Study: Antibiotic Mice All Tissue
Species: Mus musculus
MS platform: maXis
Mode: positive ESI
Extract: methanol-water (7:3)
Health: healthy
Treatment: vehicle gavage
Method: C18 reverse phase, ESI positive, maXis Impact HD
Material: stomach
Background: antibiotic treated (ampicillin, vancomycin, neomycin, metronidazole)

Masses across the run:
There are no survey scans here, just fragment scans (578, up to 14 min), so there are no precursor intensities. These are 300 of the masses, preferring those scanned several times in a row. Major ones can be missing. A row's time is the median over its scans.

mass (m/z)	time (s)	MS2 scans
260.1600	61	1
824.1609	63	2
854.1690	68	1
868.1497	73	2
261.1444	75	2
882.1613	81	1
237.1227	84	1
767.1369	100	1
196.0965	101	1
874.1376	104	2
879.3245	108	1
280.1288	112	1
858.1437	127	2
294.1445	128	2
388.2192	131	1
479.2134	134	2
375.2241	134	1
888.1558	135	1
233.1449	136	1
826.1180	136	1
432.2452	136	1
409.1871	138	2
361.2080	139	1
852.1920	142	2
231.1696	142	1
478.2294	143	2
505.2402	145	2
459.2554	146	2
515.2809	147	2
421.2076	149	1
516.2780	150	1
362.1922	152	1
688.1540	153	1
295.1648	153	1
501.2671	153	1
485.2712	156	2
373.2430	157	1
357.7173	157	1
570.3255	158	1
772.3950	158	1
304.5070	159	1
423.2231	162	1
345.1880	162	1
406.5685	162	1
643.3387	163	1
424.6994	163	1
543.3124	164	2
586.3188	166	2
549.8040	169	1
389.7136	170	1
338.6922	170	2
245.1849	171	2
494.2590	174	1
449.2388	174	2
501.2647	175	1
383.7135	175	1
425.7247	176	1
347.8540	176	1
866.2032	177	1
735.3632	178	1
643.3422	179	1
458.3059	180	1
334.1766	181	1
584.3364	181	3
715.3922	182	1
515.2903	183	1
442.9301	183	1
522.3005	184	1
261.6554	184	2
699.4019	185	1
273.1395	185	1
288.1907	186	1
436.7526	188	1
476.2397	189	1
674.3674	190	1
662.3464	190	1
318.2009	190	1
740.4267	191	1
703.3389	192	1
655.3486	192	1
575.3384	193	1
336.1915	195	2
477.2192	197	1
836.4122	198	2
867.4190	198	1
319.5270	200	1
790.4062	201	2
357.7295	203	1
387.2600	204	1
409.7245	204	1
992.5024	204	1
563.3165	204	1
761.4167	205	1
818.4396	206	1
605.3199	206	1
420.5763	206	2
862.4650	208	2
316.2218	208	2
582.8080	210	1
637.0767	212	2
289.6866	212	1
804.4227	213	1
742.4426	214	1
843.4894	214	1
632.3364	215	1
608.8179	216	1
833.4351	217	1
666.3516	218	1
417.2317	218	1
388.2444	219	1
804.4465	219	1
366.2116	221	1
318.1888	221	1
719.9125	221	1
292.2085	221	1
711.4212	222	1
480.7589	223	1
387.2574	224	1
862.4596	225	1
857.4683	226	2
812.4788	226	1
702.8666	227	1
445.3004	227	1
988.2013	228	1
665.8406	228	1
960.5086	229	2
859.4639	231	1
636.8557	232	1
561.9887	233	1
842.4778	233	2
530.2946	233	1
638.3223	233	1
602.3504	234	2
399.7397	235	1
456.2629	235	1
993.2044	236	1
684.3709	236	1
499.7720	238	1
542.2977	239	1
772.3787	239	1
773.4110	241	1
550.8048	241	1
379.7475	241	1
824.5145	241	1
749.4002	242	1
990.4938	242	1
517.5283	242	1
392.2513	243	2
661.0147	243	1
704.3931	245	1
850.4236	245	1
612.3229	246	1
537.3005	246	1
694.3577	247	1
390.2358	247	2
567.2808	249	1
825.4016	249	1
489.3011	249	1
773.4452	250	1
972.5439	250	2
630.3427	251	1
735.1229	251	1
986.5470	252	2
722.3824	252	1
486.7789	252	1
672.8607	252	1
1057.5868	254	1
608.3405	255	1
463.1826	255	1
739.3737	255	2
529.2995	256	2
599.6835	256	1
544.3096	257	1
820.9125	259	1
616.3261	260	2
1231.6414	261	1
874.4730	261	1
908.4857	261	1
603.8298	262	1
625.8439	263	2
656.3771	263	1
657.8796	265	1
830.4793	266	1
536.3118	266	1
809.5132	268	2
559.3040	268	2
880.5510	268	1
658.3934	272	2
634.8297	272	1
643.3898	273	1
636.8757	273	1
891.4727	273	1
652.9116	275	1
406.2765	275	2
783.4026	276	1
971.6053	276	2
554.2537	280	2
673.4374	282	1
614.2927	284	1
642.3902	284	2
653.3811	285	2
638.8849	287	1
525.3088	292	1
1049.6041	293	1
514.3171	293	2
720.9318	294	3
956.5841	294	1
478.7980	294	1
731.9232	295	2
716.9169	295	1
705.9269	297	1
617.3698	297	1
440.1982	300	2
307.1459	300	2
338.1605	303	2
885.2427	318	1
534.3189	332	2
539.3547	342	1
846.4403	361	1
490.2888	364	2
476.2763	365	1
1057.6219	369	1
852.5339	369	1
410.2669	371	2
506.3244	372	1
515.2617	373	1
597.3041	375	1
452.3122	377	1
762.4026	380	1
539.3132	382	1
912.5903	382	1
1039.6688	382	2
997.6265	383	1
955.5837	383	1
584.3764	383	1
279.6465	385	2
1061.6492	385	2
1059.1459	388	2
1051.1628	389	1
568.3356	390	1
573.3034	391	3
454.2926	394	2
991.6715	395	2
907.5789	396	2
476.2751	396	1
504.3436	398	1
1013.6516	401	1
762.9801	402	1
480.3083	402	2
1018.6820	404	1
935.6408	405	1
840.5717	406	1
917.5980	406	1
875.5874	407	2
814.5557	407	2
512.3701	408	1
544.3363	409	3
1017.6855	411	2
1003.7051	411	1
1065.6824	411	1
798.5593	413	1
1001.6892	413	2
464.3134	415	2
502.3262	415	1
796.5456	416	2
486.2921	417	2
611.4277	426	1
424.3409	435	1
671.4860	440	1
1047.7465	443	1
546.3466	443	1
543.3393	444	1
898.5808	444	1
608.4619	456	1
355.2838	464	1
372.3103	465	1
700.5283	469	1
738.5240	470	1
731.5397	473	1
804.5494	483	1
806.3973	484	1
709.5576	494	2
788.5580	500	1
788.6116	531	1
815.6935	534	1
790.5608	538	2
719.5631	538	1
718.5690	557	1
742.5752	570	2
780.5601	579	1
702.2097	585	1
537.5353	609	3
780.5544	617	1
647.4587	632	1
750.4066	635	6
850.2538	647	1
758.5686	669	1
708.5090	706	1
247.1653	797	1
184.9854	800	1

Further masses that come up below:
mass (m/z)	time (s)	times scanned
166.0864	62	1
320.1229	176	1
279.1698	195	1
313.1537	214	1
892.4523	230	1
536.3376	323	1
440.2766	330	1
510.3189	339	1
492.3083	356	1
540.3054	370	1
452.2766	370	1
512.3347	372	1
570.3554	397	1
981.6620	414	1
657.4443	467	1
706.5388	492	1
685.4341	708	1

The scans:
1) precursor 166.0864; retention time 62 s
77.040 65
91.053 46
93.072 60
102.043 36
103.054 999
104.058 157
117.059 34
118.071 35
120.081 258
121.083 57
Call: Tentatively Phenylalanine, NC(Cc1ccccc1)C(=O)O or a related isomer (C9H11NO2, [M+H]+).
Structure candidates for C9H11NO2 [M+H]+, most likely first:
  36% Phenylalanine, NC(Cc1ccccc1)C(=O)O
  64% not listed
Peak assignments:
  91.053: C7H7+
  103.054: C8H7+
  120.081: C8H10N+

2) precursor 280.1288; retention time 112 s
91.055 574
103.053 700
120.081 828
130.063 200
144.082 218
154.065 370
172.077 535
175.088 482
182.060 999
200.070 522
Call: Likely asparaginyl-phenylalanine, NC(=O)CC(N)C(=O)NC(Cc1ccccc1)C(=O)O or a close isomer (C13H17N3O4, [M+H]+).
Structure candidates for C13H17N3O4 [M+H]+, most likely first:
  46% asparaginyl-phenylalanine, NC(=O)CC(N)C(=O)NC(Cc1ccccc1)C(=O)O
  9% NC(=O)C(Cc1ccccc1)NC(=O)C(N)CC(=O)O
  45% not listed
Peak assignments:
  91.055: C7H7+
  103.053: C8H7+
  120.081: C8H10N+
  154.065: C11H8N+
  182.060: C12H8NO+
  200.070: C12H10NO2+

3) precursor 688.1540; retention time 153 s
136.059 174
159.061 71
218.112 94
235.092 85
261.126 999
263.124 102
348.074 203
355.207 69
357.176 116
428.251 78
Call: Best structure, with high confidence: 3'-Dephosphocoenzyme A, CC(C)(COP(=O)(O)OP(=O)(O)OCC1OC(n2cnc3c(N)ncnc32)C(O)C1O)C(O)C(=O)NCCC(=O)NCCS (C21H35N7O13P2S, [M+H]+). Class: Purine nucleotides.
Structure candidates for C21H35N7O13P2S [M+H]+, most likely first:
  100% 3'-Dephosphocoenzyme A, CC(C)(COP(=O)(O)OP(=O)(O)OCC1OC(n2cnc3c(N)ncnc32)C(O)C1O)C(O)C(=O)NCCC(=O)NCCS
  0% not listed

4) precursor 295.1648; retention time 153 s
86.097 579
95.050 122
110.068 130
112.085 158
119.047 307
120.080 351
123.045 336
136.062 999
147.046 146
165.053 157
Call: Tentatively H-Leu-Tyr-OH, CC(C)CC(N)C(=O)NC(Cc1ccc(O)cc1)C(=O)O or a related isomer (C15H22N2O4, [M+H]+).
Structure candidates for C15H22N2O4 [M+H]+, most likely first:
  10% H-Leu-Tyr-OH, CC(C)CC(N)C(=O)NC(Cc1ccc(O)cc1)C(=O)O
  4% Ile-Tyr, CCC(C)C(N)C(=O)NC(Cc1ccc(O)cc1)C(=O)O
  86% not listed
Peak assignments:
  86.097: C5H12N+
  120.080: C8H10N+
  123.045: C7H7O2+
  136.062: C7H8N2O+•
  165.053: C9H9O3+

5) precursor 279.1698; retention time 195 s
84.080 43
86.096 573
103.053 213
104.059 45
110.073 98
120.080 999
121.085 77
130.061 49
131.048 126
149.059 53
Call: Likely H-Ile-Phe, CCC(C)C(N)C(=O)NC(Cc1ccccc1)C(=O)O or a close isomer (C15H22N2O3, [M+H]+).
Peak assignments:
  84.080: C5H10N+
  86.096: C5H12N+
  103.053: C8H7+
  120.080: C8H10N+
  131.048: C9H7O+
  149.059: C9H9O2+

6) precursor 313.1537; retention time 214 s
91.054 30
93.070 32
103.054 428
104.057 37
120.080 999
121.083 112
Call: [M+H]+ of C18H20N2O3: Phe-Phe, NC(Cc1ccccc1)C(=O)NC(Cc1ccccc1)C(=O)O, or an isomer much like it. Class: Carboxylic acids and derivatives.
Peak assignments:
  103.054: C8H7+
  120.080: C8H10N+

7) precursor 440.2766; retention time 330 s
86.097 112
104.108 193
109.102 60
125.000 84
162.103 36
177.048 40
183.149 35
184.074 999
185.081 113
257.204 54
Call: Lipid: LPC 12:0 (C20H42NO7P, [M+H]+).
Peak assignments:
  86.097: C5H12N+
  104.108: C5H14NO+
  109.102: C8H13+
  125.000: C2H6O4P+
  185.081: C9H13O4+

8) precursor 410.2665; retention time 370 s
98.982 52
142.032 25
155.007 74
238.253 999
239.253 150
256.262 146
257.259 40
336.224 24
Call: A weak lead: LPE O-14:1, C19H40NO6P, [M+H]+. A better scan would help confirm this.
Peak assignments:
  238.253: C16H32N+
  256.262: C16H34NO+

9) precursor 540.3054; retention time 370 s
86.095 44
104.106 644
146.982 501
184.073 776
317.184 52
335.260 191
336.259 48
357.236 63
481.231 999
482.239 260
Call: Likely the lipid LPC 18:3 (C26H48NO7P, [M+Na]+).
Peak assignments:
  86.095: C5H12N+
  104.106: C5H14NO+
  146.982: C2H5NaO4P+
  317.184: C14H31NaO4P+
  481.231: C23H39NaO7P+
  482.239: C23H40NaO7P+•

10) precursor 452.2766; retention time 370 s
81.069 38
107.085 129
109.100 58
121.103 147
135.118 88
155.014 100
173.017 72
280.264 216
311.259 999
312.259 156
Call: Level 3: LPE 16:1 | C21H42NO7P | [M+H]+.
Peak assignments:
  107.085: C8H11+
  109.100: C8H13+
  135.118: C10H15+
  280.264: C18H34NO+
  311.259: C19H35O3+

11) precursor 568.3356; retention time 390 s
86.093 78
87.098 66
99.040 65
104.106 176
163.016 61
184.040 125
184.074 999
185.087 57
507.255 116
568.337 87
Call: Level 3: LPC 22:6 | C30H50NO7P | [M+H]+. The chain is known only by its carbons and double bonds.
Peak assignments:
  104.106: C5H14NO+
  184.040: C11H6NO2+
  184.074: C5H15NO4P+
  568.337: C30H51NO7P+ (precursor)

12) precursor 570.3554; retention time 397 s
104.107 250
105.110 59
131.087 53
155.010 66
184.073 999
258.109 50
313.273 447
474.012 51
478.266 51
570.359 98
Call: Level 3: LPC 22:5 | C30H52NO7P | [M+H]+.
Peak assignments:
  104.107: C5H14NO+
  155.010: C3H8O5P+
  184.073: C5H15NO4P+
  258.109: C8H21NO6P+
  313.273: C19H37O3+
  570.359: C30H53NO7P+ (precursor)

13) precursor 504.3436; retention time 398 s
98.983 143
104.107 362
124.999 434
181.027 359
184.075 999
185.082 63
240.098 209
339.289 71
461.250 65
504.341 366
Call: A weak lead: LPC O-18:3, C26H50NO6P, [M+H]+.
Peak assignments:
  98.983: H4O4P+
  104.107: C5H14NO+
  124.999: C2H6O4P+
  181.027: C5H10O5P+
  184.075: C12H10NO+
  240.098: C8H19NO5P+
  339.289: C21H39O3+
  504.341: C26H51NO6P+ (precursor)

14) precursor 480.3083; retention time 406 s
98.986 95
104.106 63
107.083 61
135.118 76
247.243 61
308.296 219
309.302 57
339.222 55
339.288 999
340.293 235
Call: LPE 18:1, C23H46NO7P, [M+H]+; lysophosphatidylethanolamine by its class-specific fragments.
Peak assignments:
  135.118: C10H15+
  247.243: C18H31+
  308.296: C20H38NO+
  339.288: C21H39O3+

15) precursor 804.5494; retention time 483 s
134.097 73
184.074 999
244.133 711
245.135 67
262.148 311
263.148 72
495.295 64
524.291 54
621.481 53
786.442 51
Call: Level 3: PC 38:7 | C46H78NO8P | [M+H]+.
Peak assignments:
  134.097: C9H12N+
  244.133: C15H18NO2+

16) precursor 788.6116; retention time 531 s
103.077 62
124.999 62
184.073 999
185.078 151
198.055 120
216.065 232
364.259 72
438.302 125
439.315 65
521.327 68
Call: [M+H]+ of PC 36:1, C44H86NO8P.
Peak assignments:
  124.999: C2H6O4P+
  184.073: C5H15NO4P+
  198.055: C12H8NO2+
  216.065: C12H10NO3+
  364.259: C18H39NO4P+
  439.315: C22H48O6P+

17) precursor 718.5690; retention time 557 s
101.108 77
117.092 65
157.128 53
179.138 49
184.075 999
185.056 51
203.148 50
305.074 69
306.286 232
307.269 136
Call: Likely the lipid PC O-32:1 (C40H80NO7P, [M+H]+).
Peak assignments:
  184.075: C12H10NO+
  185.056: C5H14O5P+

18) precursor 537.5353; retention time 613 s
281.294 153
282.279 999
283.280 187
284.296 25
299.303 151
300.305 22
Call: Tentatively N-[2-(hexadecanoylamino)ethyl]hexadecanamide, CCCCCCCCCCCCCCCC(=O)NCCNC(=O)CCCCCCCCCCCCCCC or a related isomer (C34H68N2O2, [M+H]+).
Peak assignments:
  281.294: C18H37N2+
  282.279: C18H36NO+
  299.303: C18H39N2O+

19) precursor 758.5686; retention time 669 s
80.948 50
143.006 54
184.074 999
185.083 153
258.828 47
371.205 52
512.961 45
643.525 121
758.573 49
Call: Fragments are those of a phosphatidylcholine. Mass fits PC 34:2, C42H80NO8P, as [M+H]+.
Peak assignments:
  185.083: C12H11NO+•
  643.525: C41H71O5+
  758.573: C42H81NO8P+ (precursor)

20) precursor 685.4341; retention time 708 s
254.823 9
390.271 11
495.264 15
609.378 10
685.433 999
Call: [M+Na]+ of C42H63O4P, probably Tris(2,4-di-tert-butylphenyl)phosphate, CC(C)(C)c1ccc(OP(=O)(Oc2ccc(C(C)(C)C)cc2C(C)(C)C)Oc2ccc(C(C)(C)C)cc2C(C)(C)C)c(C(C)(C)C)c1. Class: Organic phosphoric acids and derivatives. This ion alone may not settle the call.

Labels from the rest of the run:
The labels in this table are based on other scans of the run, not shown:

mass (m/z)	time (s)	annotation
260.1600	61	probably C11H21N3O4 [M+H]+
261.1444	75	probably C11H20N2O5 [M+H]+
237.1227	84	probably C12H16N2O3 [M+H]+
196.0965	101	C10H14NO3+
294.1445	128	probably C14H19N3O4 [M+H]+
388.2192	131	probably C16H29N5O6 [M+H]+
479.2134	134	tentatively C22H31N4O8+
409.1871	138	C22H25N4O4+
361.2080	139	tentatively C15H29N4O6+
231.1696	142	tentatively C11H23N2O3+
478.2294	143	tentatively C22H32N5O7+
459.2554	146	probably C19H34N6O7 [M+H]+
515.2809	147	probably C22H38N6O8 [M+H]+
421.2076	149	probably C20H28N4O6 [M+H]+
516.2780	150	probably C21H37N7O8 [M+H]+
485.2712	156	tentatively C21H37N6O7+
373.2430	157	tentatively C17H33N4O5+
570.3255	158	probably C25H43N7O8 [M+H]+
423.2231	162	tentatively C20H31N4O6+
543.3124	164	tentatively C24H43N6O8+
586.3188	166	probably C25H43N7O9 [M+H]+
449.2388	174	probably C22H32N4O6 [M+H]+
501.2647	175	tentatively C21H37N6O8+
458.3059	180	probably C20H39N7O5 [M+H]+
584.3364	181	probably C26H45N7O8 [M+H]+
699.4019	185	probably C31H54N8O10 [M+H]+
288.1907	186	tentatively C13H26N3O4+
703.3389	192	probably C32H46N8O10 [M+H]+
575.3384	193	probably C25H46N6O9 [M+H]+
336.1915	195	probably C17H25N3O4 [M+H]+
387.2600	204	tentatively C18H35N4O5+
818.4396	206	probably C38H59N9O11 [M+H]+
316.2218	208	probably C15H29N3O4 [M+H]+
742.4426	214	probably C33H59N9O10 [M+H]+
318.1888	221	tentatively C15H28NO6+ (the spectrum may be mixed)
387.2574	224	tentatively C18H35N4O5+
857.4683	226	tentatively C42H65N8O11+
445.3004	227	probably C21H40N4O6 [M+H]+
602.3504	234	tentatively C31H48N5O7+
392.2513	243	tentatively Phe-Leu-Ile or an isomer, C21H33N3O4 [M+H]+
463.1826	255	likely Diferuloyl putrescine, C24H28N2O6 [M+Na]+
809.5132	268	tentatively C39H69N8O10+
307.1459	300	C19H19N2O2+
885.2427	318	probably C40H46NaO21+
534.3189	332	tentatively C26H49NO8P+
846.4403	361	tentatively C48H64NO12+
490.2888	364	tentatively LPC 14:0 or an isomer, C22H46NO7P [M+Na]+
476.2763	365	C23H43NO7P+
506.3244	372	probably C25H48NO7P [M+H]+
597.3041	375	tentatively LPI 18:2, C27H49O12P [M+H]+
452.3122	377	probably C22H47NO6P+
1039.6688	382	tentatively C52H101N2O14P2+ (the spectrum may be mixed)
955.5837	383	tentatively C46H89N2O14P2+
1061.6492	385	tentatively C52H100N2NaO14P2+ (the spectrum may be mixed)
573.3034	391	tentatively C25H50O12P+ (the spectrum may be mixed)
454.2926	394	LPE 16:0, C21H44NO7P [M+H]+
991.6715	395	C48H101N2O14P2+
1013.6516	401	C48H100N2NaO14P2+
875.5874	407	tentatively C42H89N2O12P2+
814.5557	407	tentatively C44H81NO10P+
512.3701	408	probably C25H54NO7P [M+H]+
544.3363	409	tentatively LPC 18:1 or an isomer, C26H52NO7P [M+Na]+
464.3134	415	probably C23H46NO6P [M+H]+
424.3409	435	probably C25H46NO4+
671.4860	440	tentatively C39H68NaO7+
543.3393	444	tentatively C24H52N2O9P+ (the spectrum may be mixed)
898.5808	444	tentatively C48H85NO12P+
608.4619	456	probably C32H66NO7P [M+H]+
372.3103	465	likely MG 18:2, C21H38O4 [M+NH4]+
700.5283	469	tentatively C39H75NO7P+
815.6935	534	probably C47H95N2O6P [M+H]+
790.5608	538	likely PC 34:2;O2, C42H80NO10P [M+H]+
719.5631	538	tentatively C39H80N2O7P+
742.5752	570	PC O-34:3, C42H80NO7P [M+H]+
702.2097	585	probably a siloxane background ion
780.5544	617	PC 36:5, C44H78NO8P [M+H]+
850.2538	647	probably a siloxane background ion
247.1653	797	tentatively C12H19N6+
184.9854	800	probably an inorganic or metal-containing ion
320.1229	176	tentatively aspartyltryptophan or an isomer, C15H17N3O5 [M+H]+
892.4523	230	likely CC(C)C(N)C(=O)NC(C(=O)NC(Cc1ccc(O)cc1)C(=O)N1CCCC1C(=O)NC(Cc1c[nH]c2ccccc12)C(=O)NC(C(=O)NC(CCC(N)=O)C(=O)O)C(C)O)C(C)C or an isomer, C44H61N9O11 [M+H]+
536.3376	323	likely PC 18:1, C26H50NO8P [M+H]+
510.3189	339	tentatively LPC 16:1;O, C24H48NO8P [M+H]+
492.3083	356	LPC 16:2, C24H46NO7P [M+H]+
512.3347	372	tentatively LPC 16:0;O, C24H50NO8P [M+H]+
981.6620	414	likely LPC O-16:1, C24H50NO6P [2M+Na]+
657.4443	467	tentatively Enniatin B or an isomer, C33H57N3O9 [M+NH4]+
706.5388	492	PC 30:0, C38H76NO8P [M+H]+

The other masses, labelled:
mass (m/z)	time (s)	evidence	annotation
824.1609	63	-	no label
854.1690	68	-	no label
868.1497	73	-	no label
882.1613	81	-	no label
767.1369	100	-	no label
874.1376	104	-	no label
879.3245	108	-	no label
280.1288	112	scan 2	likely asparaginyl-phenylalanine or an isomer, C13H17N3O4 [M+H]+
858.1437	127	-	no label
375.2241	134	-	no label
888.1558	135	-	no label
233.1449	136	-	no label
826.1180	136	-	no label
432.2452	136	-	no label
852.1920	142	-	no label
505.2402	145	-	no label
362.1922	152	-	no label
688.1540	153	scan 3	3'-Dephosphocoenzyme A, C21H35N7O13P2S [M+H]+
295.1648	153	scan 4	tentatively H-Leu-Tyr-OH or an isomer, C15H22N2O4 [M+H]+
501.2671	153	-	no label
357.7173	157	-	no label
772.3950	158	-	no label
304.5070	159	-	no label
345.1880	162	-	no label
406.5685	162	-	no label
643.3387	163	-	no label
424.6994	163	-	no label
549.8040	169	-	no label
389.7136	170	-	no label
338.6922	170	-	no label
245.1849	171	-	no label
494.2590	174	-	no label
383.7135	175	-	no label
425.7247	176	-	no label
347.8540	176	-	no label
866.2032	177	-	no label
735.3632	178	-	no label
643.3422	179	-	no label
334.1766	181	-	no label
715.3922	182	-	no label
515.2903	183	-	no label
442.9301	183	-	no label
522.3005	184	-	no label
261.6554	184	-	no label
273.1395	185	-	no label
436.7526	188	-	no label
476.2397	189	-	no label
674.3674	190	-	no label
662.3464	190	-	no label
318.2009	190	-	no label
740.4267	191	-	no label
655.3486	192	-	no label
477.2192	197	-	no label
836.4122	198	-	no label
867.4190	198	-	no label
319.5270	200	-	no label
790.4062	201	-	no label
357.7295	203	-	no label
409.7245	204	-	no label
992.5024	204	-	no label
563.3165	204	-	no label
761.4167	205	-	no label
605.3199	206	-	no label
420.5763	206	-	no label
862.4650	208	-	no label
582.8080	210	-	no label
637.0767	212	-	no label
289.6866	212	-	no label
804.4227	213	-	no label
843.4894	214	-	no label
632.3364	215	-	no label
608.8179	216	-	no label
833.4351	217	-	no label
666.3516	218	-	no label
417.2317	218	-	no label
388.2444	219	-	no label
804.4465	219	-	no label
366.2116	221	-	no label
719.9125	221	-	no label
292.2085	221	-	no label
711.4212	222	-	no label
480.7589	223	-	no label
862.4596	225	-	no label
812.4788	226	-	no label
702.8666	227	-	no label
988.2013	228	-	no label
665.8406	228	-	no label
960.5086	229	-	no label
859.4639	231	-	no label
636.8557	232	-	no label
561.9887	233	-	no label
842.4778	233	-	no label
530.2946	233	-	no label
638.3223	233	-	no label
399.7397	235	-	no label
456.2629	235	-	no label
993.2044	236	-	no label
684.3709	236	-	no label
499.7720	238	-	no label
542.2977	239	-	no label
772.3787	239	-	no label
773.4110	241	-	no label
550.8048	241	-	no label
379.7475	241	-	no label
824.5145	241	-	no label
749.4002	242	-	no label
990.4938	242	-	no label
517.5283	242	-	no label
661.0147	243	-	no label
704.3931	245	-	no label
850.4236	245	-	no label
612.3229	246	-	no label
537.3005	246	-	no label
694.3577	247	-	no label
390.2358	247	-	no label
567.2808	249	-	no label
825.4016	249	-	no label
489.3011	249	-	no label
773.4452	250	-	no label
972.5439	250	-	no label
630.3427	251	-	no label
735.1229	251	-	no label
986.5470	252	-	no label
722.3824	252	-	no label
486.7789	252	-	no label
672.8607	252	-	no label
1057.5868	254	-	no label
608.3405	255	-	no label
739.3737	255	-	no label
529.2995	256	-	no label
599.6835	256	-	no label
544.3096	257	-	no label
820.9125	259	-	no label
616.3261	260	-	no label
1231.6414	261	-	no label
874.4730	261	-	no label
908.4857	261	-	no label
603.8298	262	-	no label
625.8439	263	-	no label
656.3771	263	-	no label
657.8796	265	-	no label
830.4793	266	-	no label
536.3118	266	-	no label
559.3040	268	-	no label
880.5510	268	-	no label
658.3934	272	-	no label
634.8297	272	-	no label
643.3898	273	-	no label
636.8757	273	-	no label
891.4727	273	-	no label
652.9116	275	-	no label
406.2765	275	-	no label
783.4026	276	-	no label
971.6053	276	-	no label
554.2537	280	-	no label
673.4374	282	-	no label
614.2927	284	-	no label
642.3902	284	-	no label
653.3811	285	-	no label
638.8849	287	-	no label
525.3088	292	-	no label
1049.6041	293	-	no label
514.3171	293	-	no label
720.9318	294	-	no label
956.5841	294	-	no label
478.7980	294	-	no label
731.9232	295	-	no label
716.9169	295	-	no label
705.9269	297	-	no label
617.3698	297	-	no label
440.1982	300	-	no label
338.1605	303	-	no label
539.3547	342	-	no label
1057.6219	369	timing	probably [2M+Na]+ of the molecule that gives 540.3054 (likely LPC 18:3)
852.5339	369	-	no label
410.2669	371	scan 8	tentatively LPE O-14:1, C19H40NO6P [M+H]+
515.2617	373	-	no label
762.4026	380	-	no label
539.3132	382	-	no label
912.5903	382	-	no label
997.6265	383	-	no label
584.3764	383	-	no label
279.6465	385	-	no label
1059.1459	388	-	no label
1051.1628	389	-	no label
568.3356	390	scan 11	LPC 22:6, C30H50NO7P [M+H]+
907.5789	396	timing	probably [2M+H]+ of the molecule that gives 454.2926 (LPE 16:0)
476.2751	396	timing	probably [M+Na]+ of the molecule that gives 454.2926 (LPE 16:0)
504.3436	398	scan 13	tentatively LPC O-18:3, C26H50NO6P [M+H]+
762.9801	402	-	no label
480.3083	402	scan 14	LPE 18:1, C23H46NO7P [M+H]+
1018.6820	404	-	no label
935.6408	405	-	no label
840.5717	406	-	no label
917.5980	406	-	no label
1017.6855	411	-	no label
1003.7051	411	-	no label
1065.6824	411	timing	probably [2M+Na]+ of the molecule that gives 544.3363 (tentatively LPC 18:1 or an isomer)
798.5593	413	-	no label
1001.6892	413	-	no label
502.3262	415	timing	probably [M+Na]+ of the molecule that gives 981.6620 (likely LPC O-16:1)
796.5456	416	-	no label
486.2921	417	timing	probably [M+Na]+ of the molecule that gives 464.3134 (C23H46NO6P)
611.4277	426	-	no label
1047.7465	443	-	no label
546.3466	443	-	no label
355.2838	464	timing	probably [M+H]+ of the molecule that gives 372.3103 (likely MG 18:2)
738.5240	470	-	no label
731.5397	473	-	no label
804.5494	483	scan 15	PC 38:7, C46H78NO8P [M+H]+
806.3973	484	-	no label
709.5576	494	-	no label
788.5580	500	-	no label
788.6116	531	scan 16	PC 36:1, C44H86NO8P [M+H]+
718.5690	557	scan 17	likely PC O-32:1, C40H80NO7P [M+H]+
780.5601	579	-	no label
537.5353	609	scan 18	tentatively N-[2-(hexadecanoylamino)ethyl]hexadecanamide or an isomer, C34H68N2O2 [M+H]+, usually a lab contaminant
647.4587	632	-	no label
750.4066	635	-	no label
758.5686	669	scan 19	PC 34:2, C42H80NO8P [M+H]+
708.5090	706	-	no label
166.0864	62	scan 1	tentatively Phenylalanine or an isomer, C9H11NO2 [M+H]+
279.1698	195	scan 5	likely H-Ile-Phe or an isomer, C15H22N2O3 [M+H]+
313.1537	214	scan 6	Phe-Phe or an isomer, C18H20N2O3 [M+H]+
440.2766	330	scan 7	LPC 12:0, C20H42NO7P [M+H]+
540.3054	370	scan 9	likely LPC 18:3, C26H48NO7P [M+Na]+
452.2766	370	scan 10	LPE 16:1, C21H42NO7P [M+H]+
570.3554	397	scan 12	LPC 22:5, C30H52NO7P [M+H]+
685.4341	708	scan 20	likely Tris(2,4-di-tert-butylphenyl)phosphate, C42H63O4P [M+Na]+, usually a lab contaminant

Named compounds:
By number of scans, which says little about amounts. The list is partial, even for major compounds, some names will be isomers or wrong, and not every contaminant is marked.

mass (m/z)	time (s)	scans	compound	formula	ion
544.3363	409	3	tentatively LPC 18:1 or an isomer	C26H52NO7P	[M+Na]+
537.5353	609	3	tentatively N-[2-(hexadecanoylamino)ethyl]hexadecanamide or an isomer, usually a lab contaminant	C34H68N2O2	[M+H]+
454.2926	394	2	LPE 16:0	C21H44NO7P	[M+H]+
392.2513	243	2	tentatively Phe-Leu-Ile or an isomer	C21H33N3O4	[M+H]+
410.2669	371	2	tentatively LPE O-14:1	C19H40NO6P	[M+H]+
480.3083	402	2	LPE 18:1	C23H46NO7P	[M+H]+
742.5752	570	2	PC O-34:3	C42H80NO7P	[M+H]+
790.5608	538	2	likely PC 34:2;O2	C42H80NO10P	[M+H]+
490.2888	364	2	tentatively LPC 14:0 or an isomer	C22H46NO7P	[M+Na]+
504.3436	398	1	tentatively LPC O-18:3	C26H50NO6P	[M+H]+
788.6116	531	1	PC 36:1	C44H86NO8P	[M+H]+
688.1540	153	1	3'-Dephosphocoenzyme A	C21H35N7O13P2S	[M+H]+
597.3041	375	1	tentatively LPI 18:2	C27H49O12P	[M+H]+
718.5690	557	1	likely PC O-32:1	C40H80NO7P	[M+H]+
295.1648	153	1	tentatively H-Leu-Tyr-OH or an isomer	C15H22N2O4	[M+H]+
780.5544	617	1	PC 36:5	C44H78NO8P	[M+H]+
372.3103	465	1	likely MG 18:2	C21H38O4	[M+NH4]+
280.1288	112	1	likely asparaginyl-phenylalanine or an isomer	C13H17N3O4	[M+H]+
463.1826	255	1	likely Diferuloyl putrescine	C24H28N2O6	[M+Na]+
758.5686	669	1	PC 34:2	C42H80NO8P	[M+H]+
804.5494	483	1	PC 38:7	C46H78NO8P	[M+H]+
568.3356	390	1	LPC 22:6	C30H50NO7P	[M+H]+
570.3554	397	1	LPC 22:5	C30H52NO7P	[M+H]+
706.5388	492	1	PC 30:0	C38H76NO8P	[M+H]+
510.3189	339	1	tentatively LPC 16:1;O	C24H48NO8P	[M+H]+
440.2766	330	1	LPC 12:0	C20H42NO7P	[M+H]+
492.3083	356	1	LPC 16:2	C24H46NO7P	[M+H]+
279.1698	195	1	likely H-Ile-Phe or an isomer	C15H22N2O3	[M+H]+
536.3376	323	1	likely PC 18:1	C26H50NO8P	[M+H]+
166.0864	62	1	tentatively Phenylalanine or an isomer	C9H11NO2	[M+H]+
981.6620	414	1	likely LPC O-16:1	C24H50NO6P	[2M+Na]+
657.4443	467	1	tentatively Enniatin B or an isomer	C33H57N3O9	[M+NH4]+
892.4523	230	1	likely CC(C)C(N)C(=O)NC(C(=O)NC(Cc1ccc(O)cc1)C(=O)N1CCCC1C(=O)NC(Cc1c[nH]c2ccccc12)C(=O)NC(C(=O)NC(CCC(N)=O)C(=O)O)C(C)O)C(C)C or an isomer	C44H61N9O11	[M+H]+
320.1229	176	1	tentatively aspartyltryptophan or an isomer	C15H17N3O5	[M+H]+
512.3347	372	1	tentatively LPC 16:0;O	C24H50NO8P	[M+H]+
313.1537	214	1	Phe-Phe or an isomer	C18H20N2O3	[M+H]+
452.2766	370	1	LPE 16:1	C21H42NO7P	[M+H]+
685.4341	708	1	likely Tris(2,4-di-tert-butylphenyl)phosphate, usually a lab contaminant	C42H63O4P	[M+Na]+
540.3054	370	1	likely LPC 18:3	C26H48NO7P	[M+Na]+